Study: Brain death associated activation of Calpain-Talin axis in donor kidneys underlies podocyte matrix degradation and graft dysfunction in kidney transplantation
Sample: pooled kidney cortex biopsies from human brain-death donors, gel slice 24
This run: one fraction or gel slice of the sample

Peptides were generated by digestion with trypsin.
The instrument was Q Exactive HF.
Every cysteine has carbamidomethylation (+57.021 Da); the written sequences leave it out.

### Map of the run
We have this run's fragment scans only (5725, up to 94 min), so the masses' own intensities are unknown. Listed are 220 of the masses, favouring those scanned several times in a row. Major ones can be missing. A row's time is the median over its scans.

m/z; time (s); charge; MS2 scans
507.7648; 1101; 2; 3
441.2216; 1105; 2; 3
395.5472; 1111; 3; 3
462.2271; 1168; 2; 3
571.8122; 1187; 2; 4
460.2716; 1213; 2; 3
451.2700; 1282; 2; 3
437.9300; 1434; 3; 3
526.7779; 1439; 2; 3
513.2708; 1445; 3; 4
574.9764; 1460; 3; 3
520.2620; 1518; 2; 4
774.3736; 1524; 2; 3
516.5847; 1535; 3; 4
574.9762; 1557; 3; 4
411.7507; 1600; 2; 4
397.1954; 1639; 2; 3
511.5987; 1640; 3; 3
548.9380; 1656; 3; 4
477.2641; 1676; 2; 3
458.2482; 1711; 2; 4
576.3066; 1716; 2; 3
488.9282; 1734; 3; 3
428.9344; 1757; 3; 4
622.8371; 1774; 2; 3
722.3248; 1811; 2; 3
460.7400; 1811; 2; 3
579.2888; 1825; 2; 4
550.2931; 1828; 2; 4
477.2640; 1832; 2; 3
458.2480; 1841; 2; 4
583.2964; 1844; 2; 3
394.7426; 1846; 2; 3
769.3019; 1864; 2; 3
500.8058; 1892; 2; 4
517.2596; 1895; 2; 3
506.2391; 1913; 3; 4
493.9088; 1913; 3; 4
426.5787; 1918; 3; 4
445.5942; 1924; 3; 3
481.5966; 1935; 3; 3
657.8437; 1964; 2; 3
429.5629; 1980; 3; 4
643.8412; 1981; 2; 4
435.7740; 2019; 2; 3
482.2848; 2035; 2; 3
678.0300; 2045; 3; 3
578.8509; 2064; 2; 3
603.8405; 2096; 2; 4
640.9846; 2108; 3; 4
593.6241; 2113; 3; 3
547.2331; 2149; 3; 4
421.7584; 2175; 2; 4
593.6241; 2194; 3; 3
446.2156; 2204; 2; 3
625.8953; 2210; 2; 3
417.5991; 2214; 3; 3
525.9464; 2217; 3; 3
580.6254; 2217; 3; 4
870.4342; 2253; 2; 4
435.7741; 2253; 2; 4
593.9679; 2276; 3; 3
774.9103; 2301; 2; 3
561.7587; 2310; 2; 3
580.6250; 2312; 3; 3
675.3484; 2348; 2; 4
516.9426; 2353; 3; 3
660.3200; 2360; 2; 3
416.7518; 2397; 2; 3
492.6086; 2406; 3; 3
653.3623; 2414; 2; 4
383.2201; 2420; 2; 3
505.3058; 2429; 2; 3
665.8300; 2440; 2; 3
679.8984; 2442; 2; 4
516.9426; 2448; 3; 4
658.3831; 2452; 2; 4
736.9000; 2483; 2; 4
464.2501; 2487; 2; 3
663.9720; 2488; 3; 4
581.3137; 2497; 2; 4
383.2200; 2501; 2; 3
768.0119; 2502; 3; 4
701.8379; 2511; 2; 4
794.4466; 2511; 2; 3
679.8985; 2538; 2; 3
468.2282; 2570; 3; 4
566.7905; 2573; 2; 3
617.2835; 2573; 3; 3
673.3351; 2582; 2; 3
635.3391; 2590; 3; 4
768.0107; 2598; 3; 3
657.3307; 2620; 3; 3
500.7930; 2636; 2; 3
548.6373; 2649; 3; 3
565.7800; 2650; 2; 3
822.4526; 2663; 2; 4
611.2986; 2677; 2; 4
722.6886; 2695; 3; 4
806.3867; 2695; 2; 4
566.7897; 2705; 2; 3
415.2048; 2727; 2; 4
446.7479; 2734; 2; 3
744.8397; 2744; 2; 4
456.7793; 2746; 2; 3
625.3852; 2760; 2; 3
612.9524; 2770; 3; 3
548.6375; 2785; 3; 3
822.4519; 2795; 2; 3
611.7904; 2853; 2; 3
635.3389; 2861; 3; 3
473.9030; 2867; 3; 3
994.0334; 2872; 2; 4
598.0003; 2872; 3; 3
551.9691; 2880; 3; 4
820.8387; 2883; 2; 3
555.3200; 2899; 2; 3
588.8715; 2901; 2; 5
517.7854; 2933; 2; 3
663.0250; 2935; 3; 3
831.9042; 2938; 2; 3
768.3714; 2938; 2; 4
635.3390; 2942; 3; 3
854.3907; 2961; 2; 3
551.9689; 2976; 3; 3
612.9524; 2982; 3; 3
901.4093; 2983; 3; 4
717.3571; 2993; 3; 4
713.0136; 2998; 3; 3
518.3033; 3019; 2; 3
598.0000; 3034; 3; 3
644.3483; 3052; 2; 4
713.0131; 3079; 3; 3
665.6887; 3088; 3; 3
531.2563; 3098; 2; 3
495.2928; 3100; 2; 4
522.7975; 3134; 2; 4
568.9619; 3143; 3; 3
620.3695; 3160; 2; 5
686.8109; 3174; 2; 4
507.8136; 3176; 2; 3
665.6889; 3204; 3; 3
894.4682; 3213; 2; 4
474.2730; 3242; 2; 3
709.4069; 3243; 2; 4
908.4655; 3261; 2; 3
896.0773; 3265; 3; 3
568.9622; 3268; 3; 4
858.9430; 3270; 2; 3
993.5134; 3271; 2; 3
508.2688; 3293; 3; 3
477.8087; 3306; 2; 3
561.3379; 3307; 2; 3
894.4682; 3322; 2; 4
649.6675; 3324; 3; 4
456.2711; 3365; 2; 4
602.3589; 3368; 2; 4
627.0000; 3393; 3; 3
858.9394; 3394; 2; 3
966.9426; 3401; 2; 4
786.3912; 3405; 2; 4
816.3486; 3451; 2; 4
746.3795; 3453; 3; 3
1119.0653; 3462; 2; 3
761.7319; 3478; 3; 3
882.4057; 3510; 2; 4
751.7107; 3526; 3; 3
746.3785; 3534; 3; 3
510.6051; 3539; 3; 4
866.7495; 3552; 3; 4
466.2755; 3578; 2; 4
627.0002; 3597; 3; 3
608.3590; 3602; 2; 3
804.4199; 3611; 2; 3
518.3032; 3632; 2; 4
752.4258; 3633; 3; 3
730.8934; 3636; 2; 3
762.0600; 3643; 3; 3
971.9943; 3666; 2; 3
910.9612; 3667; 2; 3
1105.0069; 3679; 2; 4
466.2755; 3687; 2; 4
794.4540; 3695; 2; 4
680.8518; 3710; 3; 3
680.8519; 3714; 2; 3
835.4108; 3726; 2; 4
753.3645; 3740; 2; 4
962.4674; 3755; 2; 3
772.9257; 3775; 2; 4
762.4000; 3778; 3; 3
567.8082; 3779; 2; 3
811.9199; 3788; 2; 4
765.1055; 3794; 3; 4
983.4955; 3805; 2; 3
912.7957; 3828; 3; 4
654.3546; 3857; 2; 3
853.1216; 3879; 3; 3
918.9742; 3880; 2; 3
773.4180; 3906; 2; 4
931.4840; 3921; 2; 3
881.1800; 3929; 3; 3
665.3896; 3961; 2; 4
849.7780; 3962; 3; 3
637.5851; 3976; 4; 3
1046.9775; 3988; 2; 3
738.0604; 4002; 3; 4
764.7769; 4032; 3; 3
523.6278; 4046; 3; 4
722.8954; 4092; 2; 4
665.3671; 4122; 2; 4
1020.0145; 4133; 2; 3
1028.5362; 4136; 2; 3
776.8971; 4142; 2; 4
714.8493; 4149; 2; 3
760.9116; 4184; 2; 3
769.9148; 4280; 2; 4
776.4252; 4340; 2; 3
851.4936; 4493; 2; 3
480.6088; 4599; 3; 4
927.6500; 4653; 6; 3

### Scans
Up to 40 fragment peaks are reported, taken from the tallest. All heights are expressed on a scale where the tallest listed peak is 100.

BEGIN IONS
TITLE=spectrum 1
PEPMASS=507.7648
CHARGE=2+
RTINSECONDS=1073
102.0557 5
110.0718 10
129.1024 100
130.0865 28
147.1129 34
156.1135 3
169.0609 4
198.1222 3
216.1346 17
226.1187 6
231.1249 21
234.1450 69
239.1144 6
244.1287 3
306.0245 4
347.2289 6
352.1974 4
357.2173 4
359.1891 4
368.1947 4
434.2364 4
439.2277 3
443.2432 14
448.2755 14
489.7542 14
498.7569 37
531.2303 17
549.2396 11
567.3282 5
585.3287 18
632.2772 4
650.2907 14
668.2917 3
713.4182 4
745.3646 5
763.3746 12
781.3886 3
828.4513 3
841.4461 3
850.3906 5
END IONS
Labelled peaks: 147.1129 y1; 234.1450 y2; 347.2289 y3; 448.2755 y4; 585.3287 y5; 713.4182 y6; 357.2173 y6++; 828.4513 y7; 443.2432 y8++; 668.2917 b6; 781.3886 b7; 129.1024 y1-H2O; 130.0865 y1-NH3; 216.1346 y2-H2O; 567.3282 y5-H2O; 434.2364 y8-H2O++; 169.0609 b2-H2O; 549.2396 b5-H2O; 650.2907 b6-H2O; 763.3746 b7-H2O; 850.3906 b8-H2O; 102.0557 a1; 498.7569 prec-H2O++; 239.1144 HT internal; 244.1287 DK internal; 352.1974 HTL internal; 439.2277 HTLS internal; 110.0718 imm(H)
Candidate: EGDKHTLSK (prob. 99%)
Source protein: Protein S100-A6 (S100A6, P06703)

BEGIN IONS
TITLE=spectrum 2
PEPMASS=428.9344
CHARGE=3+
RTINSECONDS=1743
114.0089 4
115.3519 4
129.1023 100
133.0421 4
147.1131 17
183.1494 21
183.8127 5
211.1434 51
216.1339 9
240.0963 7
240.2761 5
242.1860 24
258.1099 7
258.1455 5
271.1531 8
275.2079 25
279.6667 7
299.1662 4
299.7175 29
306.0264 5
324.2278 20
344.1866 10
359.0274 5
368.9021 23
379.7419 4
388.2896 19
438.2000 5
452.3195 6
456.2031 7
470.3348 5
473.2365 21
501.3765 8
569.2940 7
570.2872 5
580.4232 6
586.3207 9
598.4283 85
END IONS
Labelled peaks: 147.1131 y1; 275.2079 y2; 388.2896 y3; 501.3765 y4; 598.4283 y5; 299.7175 y5++; 216.1339 b2; 473.2365 b4; 586.3207 b5; 344.1866 b6++; 129.1023 y1-H2O; 456.2031 b4-NH3; 569.2940 b5-NH3; 183.1494 PL-CO internal; 211.1434 PL internal; 240.0963 EQ-H2O internal; 242.1860 IK internal; 258.1099 EQ internal; 258.1455 KE internal; 324.2278 PLI internal; 452.3195 PLIK internal
Candidate: SKEQLTPLIKK (prob. 99%)
Source protein: Apolipoprotein A-II (APOA2, P02652)

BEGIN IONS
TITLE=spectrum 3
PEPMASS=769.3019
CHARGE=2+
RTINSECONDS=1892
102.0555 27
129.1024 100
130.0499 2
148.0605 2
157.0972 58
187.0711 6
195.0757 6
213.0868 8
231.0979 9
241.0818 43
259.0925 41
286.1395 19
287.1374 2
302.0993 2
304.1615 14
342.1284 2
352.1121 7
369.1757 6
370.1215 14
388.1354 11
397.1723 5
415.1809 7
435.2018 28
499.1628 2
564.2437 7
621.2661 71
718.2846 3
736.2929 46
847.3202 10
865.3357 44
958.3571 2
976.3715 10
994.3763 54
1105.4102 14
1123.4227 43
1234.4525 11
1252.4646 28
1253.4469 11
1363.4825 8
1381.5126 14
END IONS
Labelled peaks: 148.0605 y1; 304.1615 y2; 435.2018 y3; 564.2437 y4; 621.2661 y5; 736.2929 y6; 865.3357 y7; 994.3763 y8; 1123.4227 y9; 1252.4646 y10; 1381.5126 y11; 157.0972 b2; 286.1395 b3; 415.1809 b4; 1234.4525 b11; 130.0499 y1-H2O; 287.1374 y2-NH3; 718.2846 y6-H2O; 847.3202 y7-H2O; 976.3715 y8-H2O; 1105.4102 y9-H2O; 397.1723 b4-H2O; 129.1024 a2; 187.0711 GE internal; 231.0979 EE-CO internal; 241.0818 EE-H2O internal; 259.0925 EE internal; 302.0993 EDG internal; 370.1215 EEE-H2O internal; 388.1354 EEE internal; 102.0555 imm(E)
Candidate: GVEEEEEDGEMRE (prob. 99%)
Source protein: Small nuclear ribonucleoprotein F (SNRPF, P62306)

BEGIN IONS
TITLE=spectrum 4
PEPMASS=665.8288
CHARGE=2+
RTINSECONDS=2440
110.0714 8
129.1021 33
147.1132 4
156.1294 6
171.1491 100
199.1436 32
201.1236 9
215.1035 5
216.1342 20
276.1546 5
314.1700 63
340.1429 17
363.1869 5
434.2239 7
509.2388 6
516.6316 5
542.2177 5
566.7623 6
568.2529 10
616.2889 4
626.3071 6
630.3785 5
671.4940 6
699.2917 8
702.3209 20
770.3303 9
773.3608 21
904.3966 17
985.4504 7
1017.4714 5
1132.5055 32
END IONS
Labelled peaks: 276.1546 y2; 363.1869 y3; 434.2239 y4; 702.3209 y6; 773.3608 y7; 904.3966 y8; 1017.4714 y9; 509.2388 y9++; 1132.5055 y10; 566.7623 y10++; 616.2889 y11++; 199.1436 b2; 314.1700 b3; 171.1491 a2; 215.1035 VD internal; 216.1342 SK internal; 340.1429 MAH internal; 110.0714 imm(H)
Candidate: VVDLMAHMASKE (prob. 99%)
Source protein: Glyceraldehyde-3-phosphate dehydrogenase (GAPDH, P04406)

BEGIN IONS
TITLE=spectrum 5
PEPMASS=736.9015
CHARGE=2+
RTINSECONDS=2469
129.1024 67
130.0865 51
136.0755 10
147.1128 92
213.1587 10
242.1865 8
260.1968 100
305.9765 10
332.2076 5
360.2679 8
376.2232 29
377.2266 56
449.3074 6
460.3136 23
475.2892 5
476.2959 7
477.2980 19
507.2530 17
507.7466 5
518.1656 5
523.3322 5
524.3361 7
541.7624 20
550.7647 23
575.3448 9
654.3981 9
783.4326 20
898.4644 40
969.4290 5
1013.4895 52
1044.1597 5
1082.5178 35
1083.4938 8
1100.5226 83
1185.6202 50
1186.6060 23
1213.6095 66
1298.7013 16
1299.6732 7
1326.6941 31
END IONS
Labelled peaks: 147.1128 y1; 260.1968 y2; 460.3136 y4; 575.3448 y5; 654.3981 b6; 783.4326 b7; 898.4644 b8; 1013.4895 b9; 507.2530 b9++; 1100.5226 b10; 550.7647 b10++; 1213.6095 b11; 1326.6941 b12; 129.1024 y1-H2O; 130.0865 y1-NH3; 242.1865 y2-H2O; 1082.5178 b10-H2O; 1083.4938 b10-NH3; 541.7624 b10-H2O++; 1185.6202 a11; 1298.7013 a12
Candidate: IARELAEDDSILK (prob. 99%)
Source protein: ATP synthase F(0) complex subunit e, mitochondrial (ATP5ME, P56385)

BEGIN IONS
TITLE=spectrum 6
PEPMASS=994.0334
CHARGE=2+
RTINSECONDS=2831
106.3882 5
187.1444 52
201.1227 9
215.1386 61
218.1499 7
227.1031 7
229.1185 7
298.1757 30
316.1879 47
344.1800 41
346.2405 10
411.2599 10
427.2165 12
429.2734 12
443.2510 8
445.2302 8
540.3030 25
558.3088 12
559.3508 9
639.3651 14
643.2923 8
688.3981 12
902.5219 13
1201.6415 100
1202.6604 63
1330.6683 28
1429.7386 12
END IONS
Labelled peaks: 218.1499 y2; 346.2405 y3; 559.3508 y5; 688.3981 y6; 902.5219 y8; 1201.6415 y11; 1330.6683 y12; 1429.7386 y13; 215.1386 b2; 316.1879 b3; 429.2734 b4; 558.3088 b5; 201.1227 y2-NH3; 298.1757 b3-H2O; 411.2599 b4-H2O; 540.3030 b5-H2O; 639.3651 b6-H2O; 187.1444 a2; 227.1031 EP internal; 229.1185 EV internal; 344.1800 TLE internal; 443.2510 TLEV internal; 643.2923 PSDTIE internal
Candidate: TITLEVEPSDTIENVKAK (prob. 99%)
Source protein: Ubiquitin-ribosomal protein eS31 fusion protein (RPS27A, P62979) (or a close relative)

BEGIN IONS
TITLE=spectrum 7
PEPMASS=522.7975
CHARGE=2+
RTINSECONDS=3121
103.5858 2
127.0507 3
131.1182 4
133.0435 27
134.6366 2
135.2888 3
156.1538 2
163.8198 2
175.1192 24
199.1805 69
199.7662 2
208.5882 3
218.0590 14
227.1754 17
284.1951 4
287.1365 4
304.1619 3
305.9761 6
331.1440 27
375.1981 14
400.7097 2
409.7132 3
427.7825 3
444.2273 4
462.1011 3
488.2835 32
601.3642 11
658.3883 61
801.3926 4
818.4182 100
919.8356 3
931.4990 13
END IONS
Labelled peaks: 175.1192 y1; 304.1619 y2; 375.1981 y3; 488.2835 y4; 601.3642 y5; 658.3883 y6; 818.4182 y7; 409.7132 y7++; 931.4990 y8; 227.1754 b2; 444.2273 b4; 287.1365 y2-NH3; 801.3926 y7-NH3; 400.7097 y7-H2O++; 199.1805 a2; 218.0590 CG internal; 284.1951 GLL internal; 331.1440 LCG internal; 133.0435 imm(C(cam))
Candidate: LLCGLLAER (prob. 99%)
Source protein: Macrophage migration inhibitory factor (MIF, P14174)

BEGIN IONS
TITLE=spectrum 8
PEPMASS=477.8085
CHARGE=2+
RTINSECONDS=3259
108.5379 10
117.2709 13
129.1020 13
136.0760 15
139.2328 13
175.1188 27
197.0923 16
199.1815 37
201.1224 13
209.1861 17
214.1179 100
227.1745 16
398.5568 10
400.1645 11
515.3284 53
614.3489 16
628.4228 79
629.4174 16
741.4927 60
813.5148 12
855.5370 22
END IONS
Labelled peaks: 175.1188 y1; 515.3284 y4; 741.4927 y6; 855.5370 y7; 214.1179 b2; 197.0923 b2-NH3; 199.1815 LL-CO internal; 227.1745 LL internal
Candidate: VNLLQIVR (prob. 99%)
Source protein: NADH dehydrogenase [ubiquinone] 1 beta subcomplex subunit 1 (NDUFB1, O75438)

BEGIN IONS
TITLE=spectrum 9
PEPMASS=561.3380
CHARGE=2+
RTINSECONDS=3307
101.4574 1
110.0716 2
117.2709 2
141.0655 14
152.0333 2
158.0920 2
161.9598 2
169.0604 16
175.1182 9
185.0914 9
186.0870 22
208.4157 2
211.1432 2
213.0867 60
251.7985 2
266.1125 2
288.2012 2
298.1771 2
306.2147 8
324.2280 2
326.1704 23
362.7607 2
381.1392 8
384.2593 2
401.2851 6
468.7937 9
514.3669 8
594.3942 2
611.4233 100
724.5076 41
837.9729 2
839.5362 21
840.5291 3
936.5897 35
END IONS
Labelled peaks: 175.1182 y1; 288.2012 y2; 401.2851 y3; 514.3669 y4; 611.4233 y5; 306.2147 y5++; 724.5076 y6; 362.7607 y6++; 839.5362 y7; 936.5897 y8; 468.7937 y8++; 186.0870 b2; 384.2593 y3-NH3; 594.3942 y5-NH3; 169.0604 b2-NH3; 266.1125 b3-NH3; 381.1392 b4-NH3; 158.0920 a2; 185.0914 PD-CO internal; 211.1432 LP internal; 213.0867 PD internal; 324.2280 LPI internal; 326.1704 PDL internal
Candidate: ANPDLPILIR (prob. 99%)
Source protein: NADH dehydrogenase [ubiquinone] 1 alpha subcomplex subunit 2 (NDUFA2, O43678)

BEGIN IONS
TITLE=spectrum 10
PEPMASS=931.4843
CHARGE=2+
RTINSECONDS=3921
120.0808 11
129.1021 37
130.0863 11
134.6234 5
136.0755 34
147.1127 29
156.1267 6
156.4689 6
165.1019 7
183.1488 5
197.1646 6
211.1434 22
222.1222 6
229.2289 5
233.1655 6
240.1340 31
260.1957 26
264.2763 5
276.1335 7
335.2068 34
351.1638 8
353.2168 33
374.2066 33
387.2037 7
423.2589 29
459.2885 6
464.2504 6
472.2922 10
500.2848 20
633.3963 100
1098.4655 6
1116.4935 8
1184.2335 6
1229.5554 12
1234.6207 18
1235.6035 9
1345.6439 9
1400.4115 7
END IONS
Labelled peaks: 147.1127 y1; 260.1957 y2; 423.2589 y3; 633.3963 y5; 1234.6207 y10; 240.1340 b2; 353.2168 b3; 500.2848 b4; 1116.4935 b9; 1229.5554 b10; 129.1021 y1-H2O; 130.0863 y1-NH3; 1345.6439 y11-NH3; 222.1222 b2-H2O; 335.2068 b3-H2O; 1098.4655 b9-H2O; 472.2922 a4; 183.1488 IP-CO internal; 211.1434 IP internal; 276.1335 FQ internal; 374.2066 PLY internal; 120.0808 imm(F); 136.0755 imm(Y)
Candidate: (pyro)-QKLFQEDDEIPLYLK (prob. 99%)
Source protein: Cytochrome c oxidase subunit 7A2, mitochondrial (COX7A2, P14406)

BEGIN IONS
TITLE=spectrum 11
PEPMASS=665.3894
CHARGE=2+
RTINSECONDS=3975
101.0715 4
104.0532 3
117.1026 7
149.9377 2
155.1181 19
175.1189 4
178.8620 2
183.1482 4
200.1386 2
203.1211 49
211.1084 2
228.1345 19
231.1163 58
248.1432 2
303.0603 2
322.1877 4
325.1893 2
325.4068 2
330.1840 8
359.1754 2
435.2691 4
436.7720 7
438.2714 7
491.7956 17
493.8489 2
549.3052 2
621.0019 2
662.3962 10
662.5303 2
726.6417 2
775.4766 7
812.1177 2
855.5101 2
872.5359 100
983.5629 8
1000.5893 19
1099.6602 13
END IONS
Labelled peaks: 175.1189 y1; 322.1877 y2; 435.2691 y3; 662.3962 y5; 775.4766 y6; 872.5359 y7; 436.7720 y7++; 1000.5893 y8; 1099.6602 y9; 231.1163 b2; 330.1840 b3; 855.5101 y7-NH3; 983.5629 y8-NH3; 203.1211 a2; 200.1386 VQ-CO internal; 228.1345 VQ internal; 325.1893 VQP internal; 359.1754 MVQ internal; 438.2714 VQPI internal; 101.0715 imm(Q); 104.0532 imm(M)
Candidate: VMVQPINLIFR (prob. 99%)
Source protein: Small nuclear ribonucleoprotein E (SNRPE, P62304)

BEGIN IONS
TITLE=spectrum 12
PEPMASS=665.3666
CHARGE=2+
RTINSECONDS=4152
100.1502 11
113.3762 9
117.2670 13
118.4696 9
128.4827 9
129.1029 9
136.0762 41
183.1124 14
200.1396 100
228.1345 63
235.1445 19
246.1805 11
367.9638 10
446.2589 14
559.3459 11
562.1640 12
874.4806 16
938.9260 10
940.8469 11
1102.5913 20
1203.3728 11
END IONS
Labelled peaks: 246.1805 y2; 446.2589 y4; 559.3459 y5; 874.4806 y8; 1102.5913 y10; 228.1345 b2; 129.1029 y1-H2O; 200.1396 a2
Candidate: NLDLDSIIAEVK (prob. 90%)
Source protein: Keratin, type II cytoskeletal 2 epidermal (KRT2, P35908) (or a close relative), a common contaminant

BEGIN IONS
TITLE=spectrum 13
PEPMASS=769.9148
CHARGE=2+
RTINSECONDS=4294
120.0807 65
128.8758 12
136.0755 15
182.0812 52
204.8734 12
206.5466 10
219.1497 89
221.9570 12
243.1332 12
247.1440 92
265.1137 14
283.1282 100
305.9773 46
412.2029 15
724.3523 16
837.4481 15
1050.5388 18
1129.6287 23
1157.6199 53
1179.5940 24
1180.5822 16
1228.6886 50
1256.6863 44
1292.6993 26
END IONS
Labelled peaks: 182.0812 y1; 283.1282 y2; 724.3523 y6; 837.4481 y7; 1050.5388 y9; 1179.5940 y10; 1292.6993 y11; 247.1440 b2; 1157.6199 b10; 1256.6863 b11; 265.1137 y2-H2O; 219.1497 a2; 1129.6287 a10; 243.1332 LE internal; 120.0807 imm(F); 136.0755 imm(Y)
Candidate: VFLENVIRDAVTY (prob. 99%)
Source protein: Histone H4 (H4C1, P62805)

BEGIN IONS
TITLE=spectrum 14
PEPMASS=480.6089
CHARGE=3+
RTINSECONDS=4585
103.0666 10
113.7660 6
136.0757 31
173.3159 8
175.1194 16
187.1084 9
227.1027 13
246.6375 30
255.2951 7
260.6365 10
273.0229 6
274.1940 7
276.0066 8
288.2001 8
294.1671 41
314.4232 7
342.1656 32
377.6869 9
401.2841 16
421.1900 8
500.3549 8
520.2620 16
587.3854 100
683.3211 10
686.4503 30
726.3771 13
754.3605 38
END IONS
Labelled peaks: 175.1194 y1; 288.2001 y2; 401.2841 y3; 500.3549 y4; 587.3854 y5; 686.4503 y6; 294.1671 b2; 520.2620 b4; 260.6365 b4++; 683.3211 b5; 342.1656 b5++; 754.3605 b6; 377.6869 b6++; 187.1084 b3-H2O++; 227.1027 PE internal; 136.0757 imm(Y)
Candidate: RHPEYAVSVLLR (prob. 99%)
Source protein: Albumin (ALB, P02769, Bos taurus), a common contaminant

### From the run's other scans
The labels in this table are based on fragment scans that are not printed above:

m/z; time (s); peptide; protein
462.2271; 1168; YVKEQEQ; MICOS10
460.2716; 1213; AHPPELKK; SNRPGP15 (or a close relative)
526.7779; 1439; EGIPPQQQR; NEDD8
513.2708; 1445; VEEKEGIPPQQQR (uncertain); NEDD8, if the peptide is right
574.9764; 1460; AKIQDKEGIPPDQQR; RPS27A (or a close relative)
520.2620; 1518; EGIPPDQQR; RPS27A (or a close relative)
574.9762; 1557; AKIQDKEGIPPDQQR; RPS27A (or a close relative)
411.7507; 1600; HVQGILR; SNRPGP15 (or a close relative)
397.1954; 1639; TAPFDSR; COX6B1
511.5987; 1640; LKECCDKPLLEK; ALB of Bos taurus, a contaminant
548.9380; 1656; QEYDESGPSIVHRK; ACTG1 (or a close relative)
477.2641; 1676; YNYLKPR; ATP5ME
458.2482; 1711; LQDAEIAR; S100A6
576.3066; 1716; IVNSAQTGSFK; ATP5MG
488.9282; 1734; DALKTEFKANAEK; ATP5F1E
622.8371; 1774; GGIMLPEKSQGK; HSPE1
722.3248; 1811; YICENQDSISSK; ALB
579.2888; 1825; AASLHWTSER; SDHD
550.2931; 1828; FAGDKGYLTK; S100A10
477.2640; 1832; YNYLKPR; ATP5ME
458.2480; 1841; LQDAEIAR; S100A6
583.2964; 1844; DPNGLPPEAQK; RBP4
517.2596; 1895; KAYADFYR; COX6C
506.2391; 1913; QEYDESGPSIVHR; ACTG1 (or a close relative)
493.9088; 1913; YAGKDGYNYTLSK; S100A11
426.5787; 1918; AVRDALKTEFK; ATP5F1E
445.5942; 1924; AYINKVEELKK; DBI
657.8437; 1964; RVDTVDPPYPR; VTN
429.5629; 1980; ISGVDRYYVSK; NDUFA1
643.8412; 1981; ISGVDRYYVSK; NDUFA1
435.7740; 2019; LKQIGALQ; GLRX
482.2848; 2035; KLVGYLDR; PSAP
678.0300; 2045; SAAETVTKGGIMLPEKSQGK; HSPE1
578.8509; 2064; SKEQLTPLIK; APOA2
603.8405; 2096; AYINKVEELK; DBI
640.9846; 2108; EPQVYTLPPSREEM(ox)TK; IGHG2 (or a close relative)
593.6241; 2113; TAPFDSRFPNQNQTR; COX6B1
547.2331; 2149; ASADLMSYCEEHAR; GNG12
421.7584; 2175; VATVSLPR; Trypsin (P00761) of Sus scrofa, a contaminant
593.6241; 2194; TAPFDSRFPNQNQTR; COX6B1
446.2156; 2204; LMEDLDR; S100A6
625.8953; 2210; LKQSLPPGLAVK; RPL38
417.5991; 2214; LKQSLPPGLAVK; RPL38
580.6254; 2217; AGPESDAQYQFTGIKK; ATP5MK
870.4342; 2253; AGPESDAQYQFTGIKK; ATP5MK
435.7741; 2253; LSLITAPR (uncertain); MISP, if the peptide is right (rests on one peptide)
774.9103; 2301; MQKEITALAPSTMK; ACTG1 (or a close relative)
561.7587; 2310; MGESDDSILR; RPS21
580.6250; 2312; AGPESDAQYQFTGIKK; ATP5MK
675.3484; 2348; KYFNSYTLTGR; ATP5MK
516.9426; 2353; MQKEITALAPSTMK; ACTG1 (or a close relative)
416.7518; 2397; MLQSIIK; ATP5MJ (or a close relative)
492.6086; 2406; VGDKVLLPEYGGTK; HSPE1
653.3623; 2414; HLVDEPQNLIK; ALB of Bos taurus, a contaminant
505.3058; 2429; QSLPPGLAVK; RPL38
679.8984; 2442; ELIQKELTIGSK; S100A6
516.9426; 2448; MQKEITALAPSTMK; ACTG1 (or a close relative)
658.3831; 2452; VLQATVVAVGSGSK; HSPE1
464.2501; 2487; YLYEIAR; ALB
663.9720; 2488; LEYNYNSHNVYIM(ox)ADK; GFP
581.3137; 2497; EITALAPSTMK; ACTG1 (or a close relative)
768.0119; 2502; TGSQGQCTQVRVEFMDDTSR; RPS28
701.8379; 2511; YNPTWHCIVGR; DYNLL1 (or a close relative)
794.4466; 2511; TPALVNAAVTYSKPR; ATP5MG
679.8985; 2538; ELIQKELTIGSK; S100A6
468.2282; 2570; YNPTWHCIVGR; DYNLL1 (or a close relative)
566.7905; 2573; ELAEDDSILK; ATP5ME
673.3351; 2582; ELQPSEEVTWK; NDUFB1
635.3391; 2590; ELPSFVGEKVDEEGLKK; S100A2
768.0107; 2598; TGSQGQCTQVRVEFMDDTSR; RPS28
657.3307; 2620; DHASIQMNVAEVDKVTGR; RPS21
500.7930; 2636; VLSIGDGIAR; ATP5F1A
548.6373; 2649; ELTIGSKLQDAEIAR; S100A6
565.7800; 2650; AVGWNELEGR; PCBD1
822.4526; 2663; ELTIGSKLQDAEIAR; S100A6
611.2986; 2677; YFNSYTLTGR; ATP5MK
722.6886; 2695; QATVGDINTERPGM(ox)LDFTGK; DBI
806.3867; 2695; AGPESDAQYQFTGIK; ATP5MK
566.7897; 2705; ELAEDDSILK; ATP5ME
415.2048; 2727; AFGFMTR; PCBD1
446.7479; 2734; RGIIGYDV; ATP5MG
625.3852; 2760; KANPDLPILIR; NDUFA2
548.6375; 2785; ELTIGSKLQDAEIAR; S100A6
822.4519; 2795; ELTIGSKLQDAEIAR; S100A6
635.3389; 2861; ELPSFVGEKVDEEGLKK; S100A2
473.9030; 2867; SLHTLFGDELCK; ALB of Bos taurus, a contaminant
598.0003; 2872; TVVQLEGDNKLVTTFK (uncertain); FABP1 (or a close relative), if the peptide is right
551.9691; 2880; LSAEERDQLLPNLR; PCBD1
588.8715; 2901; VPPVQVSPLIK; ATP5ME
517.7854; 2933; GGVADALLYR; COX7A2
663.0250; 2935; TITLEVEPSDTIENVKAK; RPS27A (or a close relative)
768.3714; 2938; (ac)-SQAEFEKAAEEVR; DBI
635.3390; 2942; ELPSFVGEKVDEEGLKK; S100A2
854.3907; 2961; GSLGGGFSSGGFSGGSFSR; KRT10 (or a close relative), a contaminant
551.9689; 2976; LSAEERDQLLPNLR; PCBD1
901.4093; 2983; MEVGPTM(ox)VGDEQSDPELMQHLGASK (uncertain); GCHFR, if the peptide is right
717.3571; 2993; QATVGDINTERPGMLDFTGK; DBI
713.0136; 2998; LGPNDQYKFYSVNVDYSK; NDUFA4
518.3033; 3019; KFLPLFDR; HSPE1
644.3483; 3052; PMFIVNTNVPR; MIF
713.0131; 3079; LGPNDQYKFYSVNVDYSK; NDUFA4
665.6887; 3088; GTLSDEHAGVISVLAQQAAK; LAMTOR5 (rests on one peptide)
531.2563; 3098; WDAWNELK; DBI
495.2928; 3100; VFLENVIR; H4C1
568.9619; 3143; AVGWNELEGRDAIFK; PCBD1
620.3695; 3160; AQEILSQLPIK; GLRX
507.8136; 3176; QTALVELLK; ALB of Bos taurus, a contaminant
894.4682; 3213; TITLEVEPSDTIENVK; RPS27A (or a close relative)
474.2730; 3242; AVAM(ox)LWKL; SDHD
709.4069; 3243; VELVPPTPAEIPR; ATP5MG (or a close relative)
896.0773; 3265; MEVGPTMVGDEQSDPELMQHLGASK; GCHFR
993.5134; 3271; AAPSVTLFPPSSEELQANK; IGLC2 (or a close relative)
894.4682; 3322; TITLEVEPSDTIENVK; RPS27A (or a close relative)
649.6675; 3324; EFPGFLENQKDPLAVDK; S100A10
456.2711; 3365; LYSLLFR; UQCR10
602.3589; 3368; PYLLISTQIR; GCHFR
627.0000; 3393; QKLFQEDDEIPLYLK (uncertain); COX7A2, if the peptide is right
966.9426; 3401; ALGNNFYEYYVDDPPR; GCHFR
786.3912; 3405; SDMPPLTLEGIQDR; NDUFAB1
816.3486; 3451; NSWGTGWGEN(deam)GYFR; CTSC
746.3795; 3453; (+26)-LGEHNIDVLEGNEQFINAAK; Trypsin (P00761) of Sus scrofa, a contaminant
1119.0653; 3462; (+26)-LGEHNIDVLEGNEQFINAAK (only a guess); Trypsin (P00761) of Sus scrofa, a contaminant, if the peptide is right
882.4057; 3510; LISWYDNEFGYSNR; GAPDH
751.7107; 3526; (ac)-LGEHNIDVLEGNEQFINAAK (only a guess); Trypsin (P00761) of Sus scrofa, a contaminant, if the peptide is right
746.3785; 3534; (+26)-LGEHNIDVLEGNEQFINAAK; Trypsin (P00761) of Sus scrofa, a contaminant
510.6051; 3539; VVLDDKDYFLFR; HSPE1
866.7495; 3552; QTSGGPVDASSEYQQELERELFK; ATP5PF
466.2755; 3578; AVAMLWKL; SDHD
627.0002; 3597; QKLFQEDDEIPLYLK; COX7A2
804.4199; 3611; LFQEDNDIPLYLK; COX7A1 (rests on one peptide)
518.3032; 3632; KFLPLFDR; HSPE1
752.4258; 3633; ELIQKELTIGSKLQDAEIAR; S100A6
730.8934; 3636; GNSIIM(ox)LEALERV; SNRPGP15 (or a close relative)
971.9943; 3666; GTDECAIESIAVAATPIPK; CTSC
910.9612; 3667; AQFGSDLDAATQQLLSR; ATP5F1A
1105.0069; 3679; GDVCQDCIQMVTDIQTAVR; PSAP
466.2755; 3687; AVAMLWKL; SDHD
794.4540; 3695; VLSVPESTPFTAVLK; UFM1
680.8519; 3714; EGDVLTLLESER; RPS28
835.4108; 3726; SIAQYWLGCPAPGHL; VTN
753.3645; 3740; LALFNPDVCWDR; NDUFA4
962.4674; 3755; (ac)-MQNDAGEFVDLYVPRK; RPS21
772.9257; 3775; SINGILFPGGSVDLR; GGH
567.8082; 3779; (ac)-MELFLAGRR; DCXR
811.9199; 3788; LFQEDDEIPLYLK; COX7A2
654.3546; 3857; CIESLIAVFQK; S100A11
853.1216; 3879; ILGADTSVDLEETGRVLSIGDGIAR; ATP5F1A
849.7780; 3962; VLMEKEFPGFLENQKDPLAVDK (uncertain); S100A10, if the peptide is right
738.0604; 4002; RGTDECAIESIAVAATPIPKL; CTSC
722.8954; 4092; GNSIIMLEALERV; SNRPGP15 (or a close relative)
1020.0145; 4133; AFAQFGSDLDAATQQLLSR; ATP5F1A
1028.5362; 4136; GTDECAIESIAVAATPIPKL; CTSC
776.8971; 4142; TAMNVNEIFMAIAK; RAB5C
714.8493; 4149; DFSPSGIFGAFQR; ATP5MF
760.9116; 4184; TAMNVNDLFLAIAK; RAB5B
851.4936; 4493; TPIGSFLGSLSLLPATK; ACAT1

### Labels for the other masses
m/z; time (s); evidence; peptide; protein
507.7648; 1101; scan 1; EGDKHTLSK; S100A6
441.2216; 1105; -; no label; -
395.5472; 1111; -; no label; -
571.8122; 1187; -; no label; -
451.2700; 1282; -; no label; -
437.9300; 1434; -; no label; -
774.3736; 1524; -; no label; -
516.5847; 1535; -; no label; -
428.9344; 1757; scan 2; SKEQLTPLIKK; APOA2
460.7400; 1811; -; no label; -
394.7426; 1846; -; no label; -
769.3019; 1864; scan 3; GVEEEEEDGEMRE; SNRPF
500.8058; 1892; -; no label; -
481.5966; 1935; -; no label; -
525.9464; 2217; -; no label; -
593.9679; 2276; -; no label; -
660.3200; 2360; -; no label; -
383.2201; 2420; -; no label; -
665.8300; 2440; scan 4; VVDLMAHMASKE; GAPDH
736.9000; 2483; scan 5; IARELAEDDSILK; ATP5ME
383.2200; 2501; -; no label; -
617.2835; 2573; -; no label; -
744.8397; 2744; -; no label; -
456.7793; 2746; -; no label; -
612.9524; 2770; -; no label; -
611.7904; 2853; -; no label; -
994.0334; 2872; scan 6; TITLEVEPSDTIENVKAK; RPS27A (or a close relative)
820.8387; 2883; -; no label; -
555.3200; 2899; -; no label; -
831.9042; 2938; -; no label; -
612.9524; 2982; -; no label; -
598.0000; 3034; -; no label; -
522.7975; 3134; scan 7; LLCGLLAER; MIF
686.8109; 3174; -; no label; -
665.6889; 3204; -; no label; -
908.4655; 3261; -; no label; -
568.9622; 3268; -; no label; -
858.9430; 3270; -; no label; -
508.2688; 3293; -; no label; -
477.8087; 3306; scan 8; VNLLQIVR; NDUFB1
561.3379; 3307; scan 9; ANPDLPILIR; NDUFA2
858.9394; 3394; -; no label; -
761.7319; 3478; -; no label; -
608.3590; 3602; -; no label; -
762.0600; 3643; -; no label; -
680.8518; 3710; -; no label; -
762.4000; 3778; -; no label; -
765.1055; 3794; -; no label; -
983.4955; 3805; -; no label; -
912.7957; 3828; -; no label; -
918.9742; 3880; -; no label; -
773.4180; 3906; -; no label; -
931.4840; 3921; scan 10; (pyro)-QKLFQEDDEIPLYLK; COX7A2
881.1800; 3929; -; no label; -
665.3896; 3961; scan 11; VMVQPINLIFR; SNRPE
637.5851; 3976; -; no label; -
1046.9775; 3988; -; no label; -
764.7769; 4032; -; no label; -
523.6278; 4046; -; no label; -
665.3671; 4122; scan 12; NLDLDSIIAEVK; KRT2 (or a close relative), a contaminant
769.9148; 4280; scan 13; VFLENVIRDAVTY; H4C1
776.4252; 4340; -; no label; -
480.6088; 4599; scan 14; RHPEYAVSVLLR; ALB of Bos taurus, a contaminant
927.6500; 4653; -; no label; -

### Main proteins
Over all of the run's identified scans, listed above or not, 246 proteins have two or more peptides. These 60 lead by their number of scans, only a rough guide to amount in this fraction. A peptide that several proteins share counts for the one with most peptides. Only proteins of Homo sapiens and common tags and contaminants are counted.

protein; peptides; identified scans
Ubiquitin-ribosomal protein eS31 fusion protein (RPS27A, P62979) (or a close relative); 10; 112
Protein S100-A6 (S100A6, P06703); 12; 78
10 kDa heat shock protein, mitochondrial (HSPE1, P61604); 18; 77
Actin, cytoplasmic 2 (ACTG1, P63261); 19; 59
ATP synthase F(0) complex subunit e, mitochondrial (ATP5ME, P56385); 9; 57
ATP synthase F(0) complex subunit g, mitochondrial (ATP5MG, O75964); 9; 54
Acyl-CoA-binding protein (DBI, P07108); 10; 48
Albumin (ALB, P02769, Bos taurus), a common contaminant; 20; 43
Albumin (ALB, P02768); 23; 37
Glutaredoxin-1 (GLRX, P35754); 7; 37
Guanine nucleotide-binding protein G(I)/G(S)/G(O) subunit gamma-12 (GNG12, Q9UBI6); 7; 33
Trypsin (P00761, Sus scrofa), a common contaminant; 5; 31
Keratin, type I cytoskeletal 10 (KRT10, P13645), a common contaminant; 23; 27
Protein S100-A10 (S100A10, P60903); 6; 27
Keratin, type II cytoskeletal 1 (KRT1, P04264), a common contaminant; 20; 26
Cytochrome c oxidase subunit 6B1 (COX6B1, P14854); 9; 26
Dipeptidyl peptidase 1 (CTSC, P53634); 5; 26
Small ribosomal subunit protein eS28 (RPS28, P62857); 9; 25
Histone H4 (H4C1, P62805); 7; 25
ATP synthase F(0) complex subunit k, mitochondrial (ATP5MK, Q96IX5); 5; 25
Ubiquitin-like protein NEDD8 (NEDD8, Q15843); 5; 25
ATP synthase F(1) complex subunit alpha, mitochondrial (ATP5F1A, P25705); 14; 24
Prosaposin (PSAP, P07602); 10; 23
Small ribosomal subunit protein eS21 (RPS21, P63220); 8; 23
ATP synthase F(0) complex subunit j, mitochondrial (ATP5MJ, P56378); 4; 23
Pterin-4-alpha-carbinolamine dehydratase (PCBD1, P61457); 6; 22
Keratin, type II cytoskeletal 2 epidermal (KRT2, P35908), a common contaminant; 17; 21
Histone H2B type 1-D (H2BC5, P58876) (or a close relative); 8; 21
GTP cyclohydrolase 1 feedback regulatory protein (GCHFR, P30047); 4; 20
Dynein light chain 1, cytoplasmic (DYNLL1, P63167); 5; 18
NADH dehydrogenase [ubiquinone] 1 alpha subcomplex subunit 2 (NDUFA2, O43678); 7; 17
Putative small nuclear ribonucleoprotein G-like protein 15 (SNRPGP15, A8MWD9) (or a close relative); 6; 17
Cytochrome c oxidase subunit NDUFA4 (NDUFA4, O00483); 5; 17
Macrophage migration inhibitory factor (MIF, P14174); 2; 17
Acetyl-CoA acetyltransferase, mitochondrial (ACAT1, P24752); 11; 16
Cytochrome b-c1 complex subunit 9 (UQCR10, Q9UDW1); 3; 16
Alpha-2-HS-glycoprotein (AHSG, P12763, Bos taurus), a common contaminant; 11; 15
Retinol-binding protein 4 (RBP4, P02753); 8; 14
Protein S100-A2 (S100A2, P29034); 6; 14
Immunoglobulin gamma-1 heavy chain (P0DOX5) (or a close relative); 9; 13
Glyceraldehyde-3-phosphate dehydrogenase (GAPDH, P04406); 7; 13
ATP synthase F(1) complex subunit epsilon, mitochondrial (ATP5F1E, P56381); 7; 13
Cytochrome c oxidase subunit 7A2, mitochondrial (COX7A2, P14406); 4; 12
SH3 domain-binding glutamic acid-rich-like protein 3 (SH3BGRL3, Q9H299); 4; 12
Acyl carrier protein, mitochondrial (NDUFAB1, O14561); 4; 12
Succinate dehydrogenase [ubiquinone] cytochrome b small subunit, mitochondrial (SDHD, O14521); 3; 12
Histone H1.4 (H1-4, P10412); 10; 11
Signal recognition particle 9 kDa protein (SRP9, P49458); 5; 11
Dynein light chain roadblock-type 1 (DYNLRB1, Q9NP97); 4; 11
Mitochondrial import inner membrane translocase subunit Tim13 (TIMM13, Q9Y5L4); 9; 10
Cytochrome c oxidase subunit 6C (COX6C, P09669); 8; 10
Alpha-1-antitrypsin (SERPINA1, P01009); 7; 10
Keratin, type I cytoskeletal 9 (KRT9, P35527), a common contaminant; 6; 10
ATP synthase F(0) complex subunit f, mitochondrial (ATP5MF, P56134); 5; 10
Small nuclear ribonucleoprotein E (SNRPE, P62304); 2; 10
Cofilin-1 (CFL1, P23528); 7; 9
Apolipoprotein A-II (APOA2, P02652); 6; 9
Fatty acid-binding protein, liver (FABP1, P07148); 6; 9
Protein S100-A4 (S100A4, P26447); 6; 9
Protein S100-A11 (S100A11, P31949); 5; 9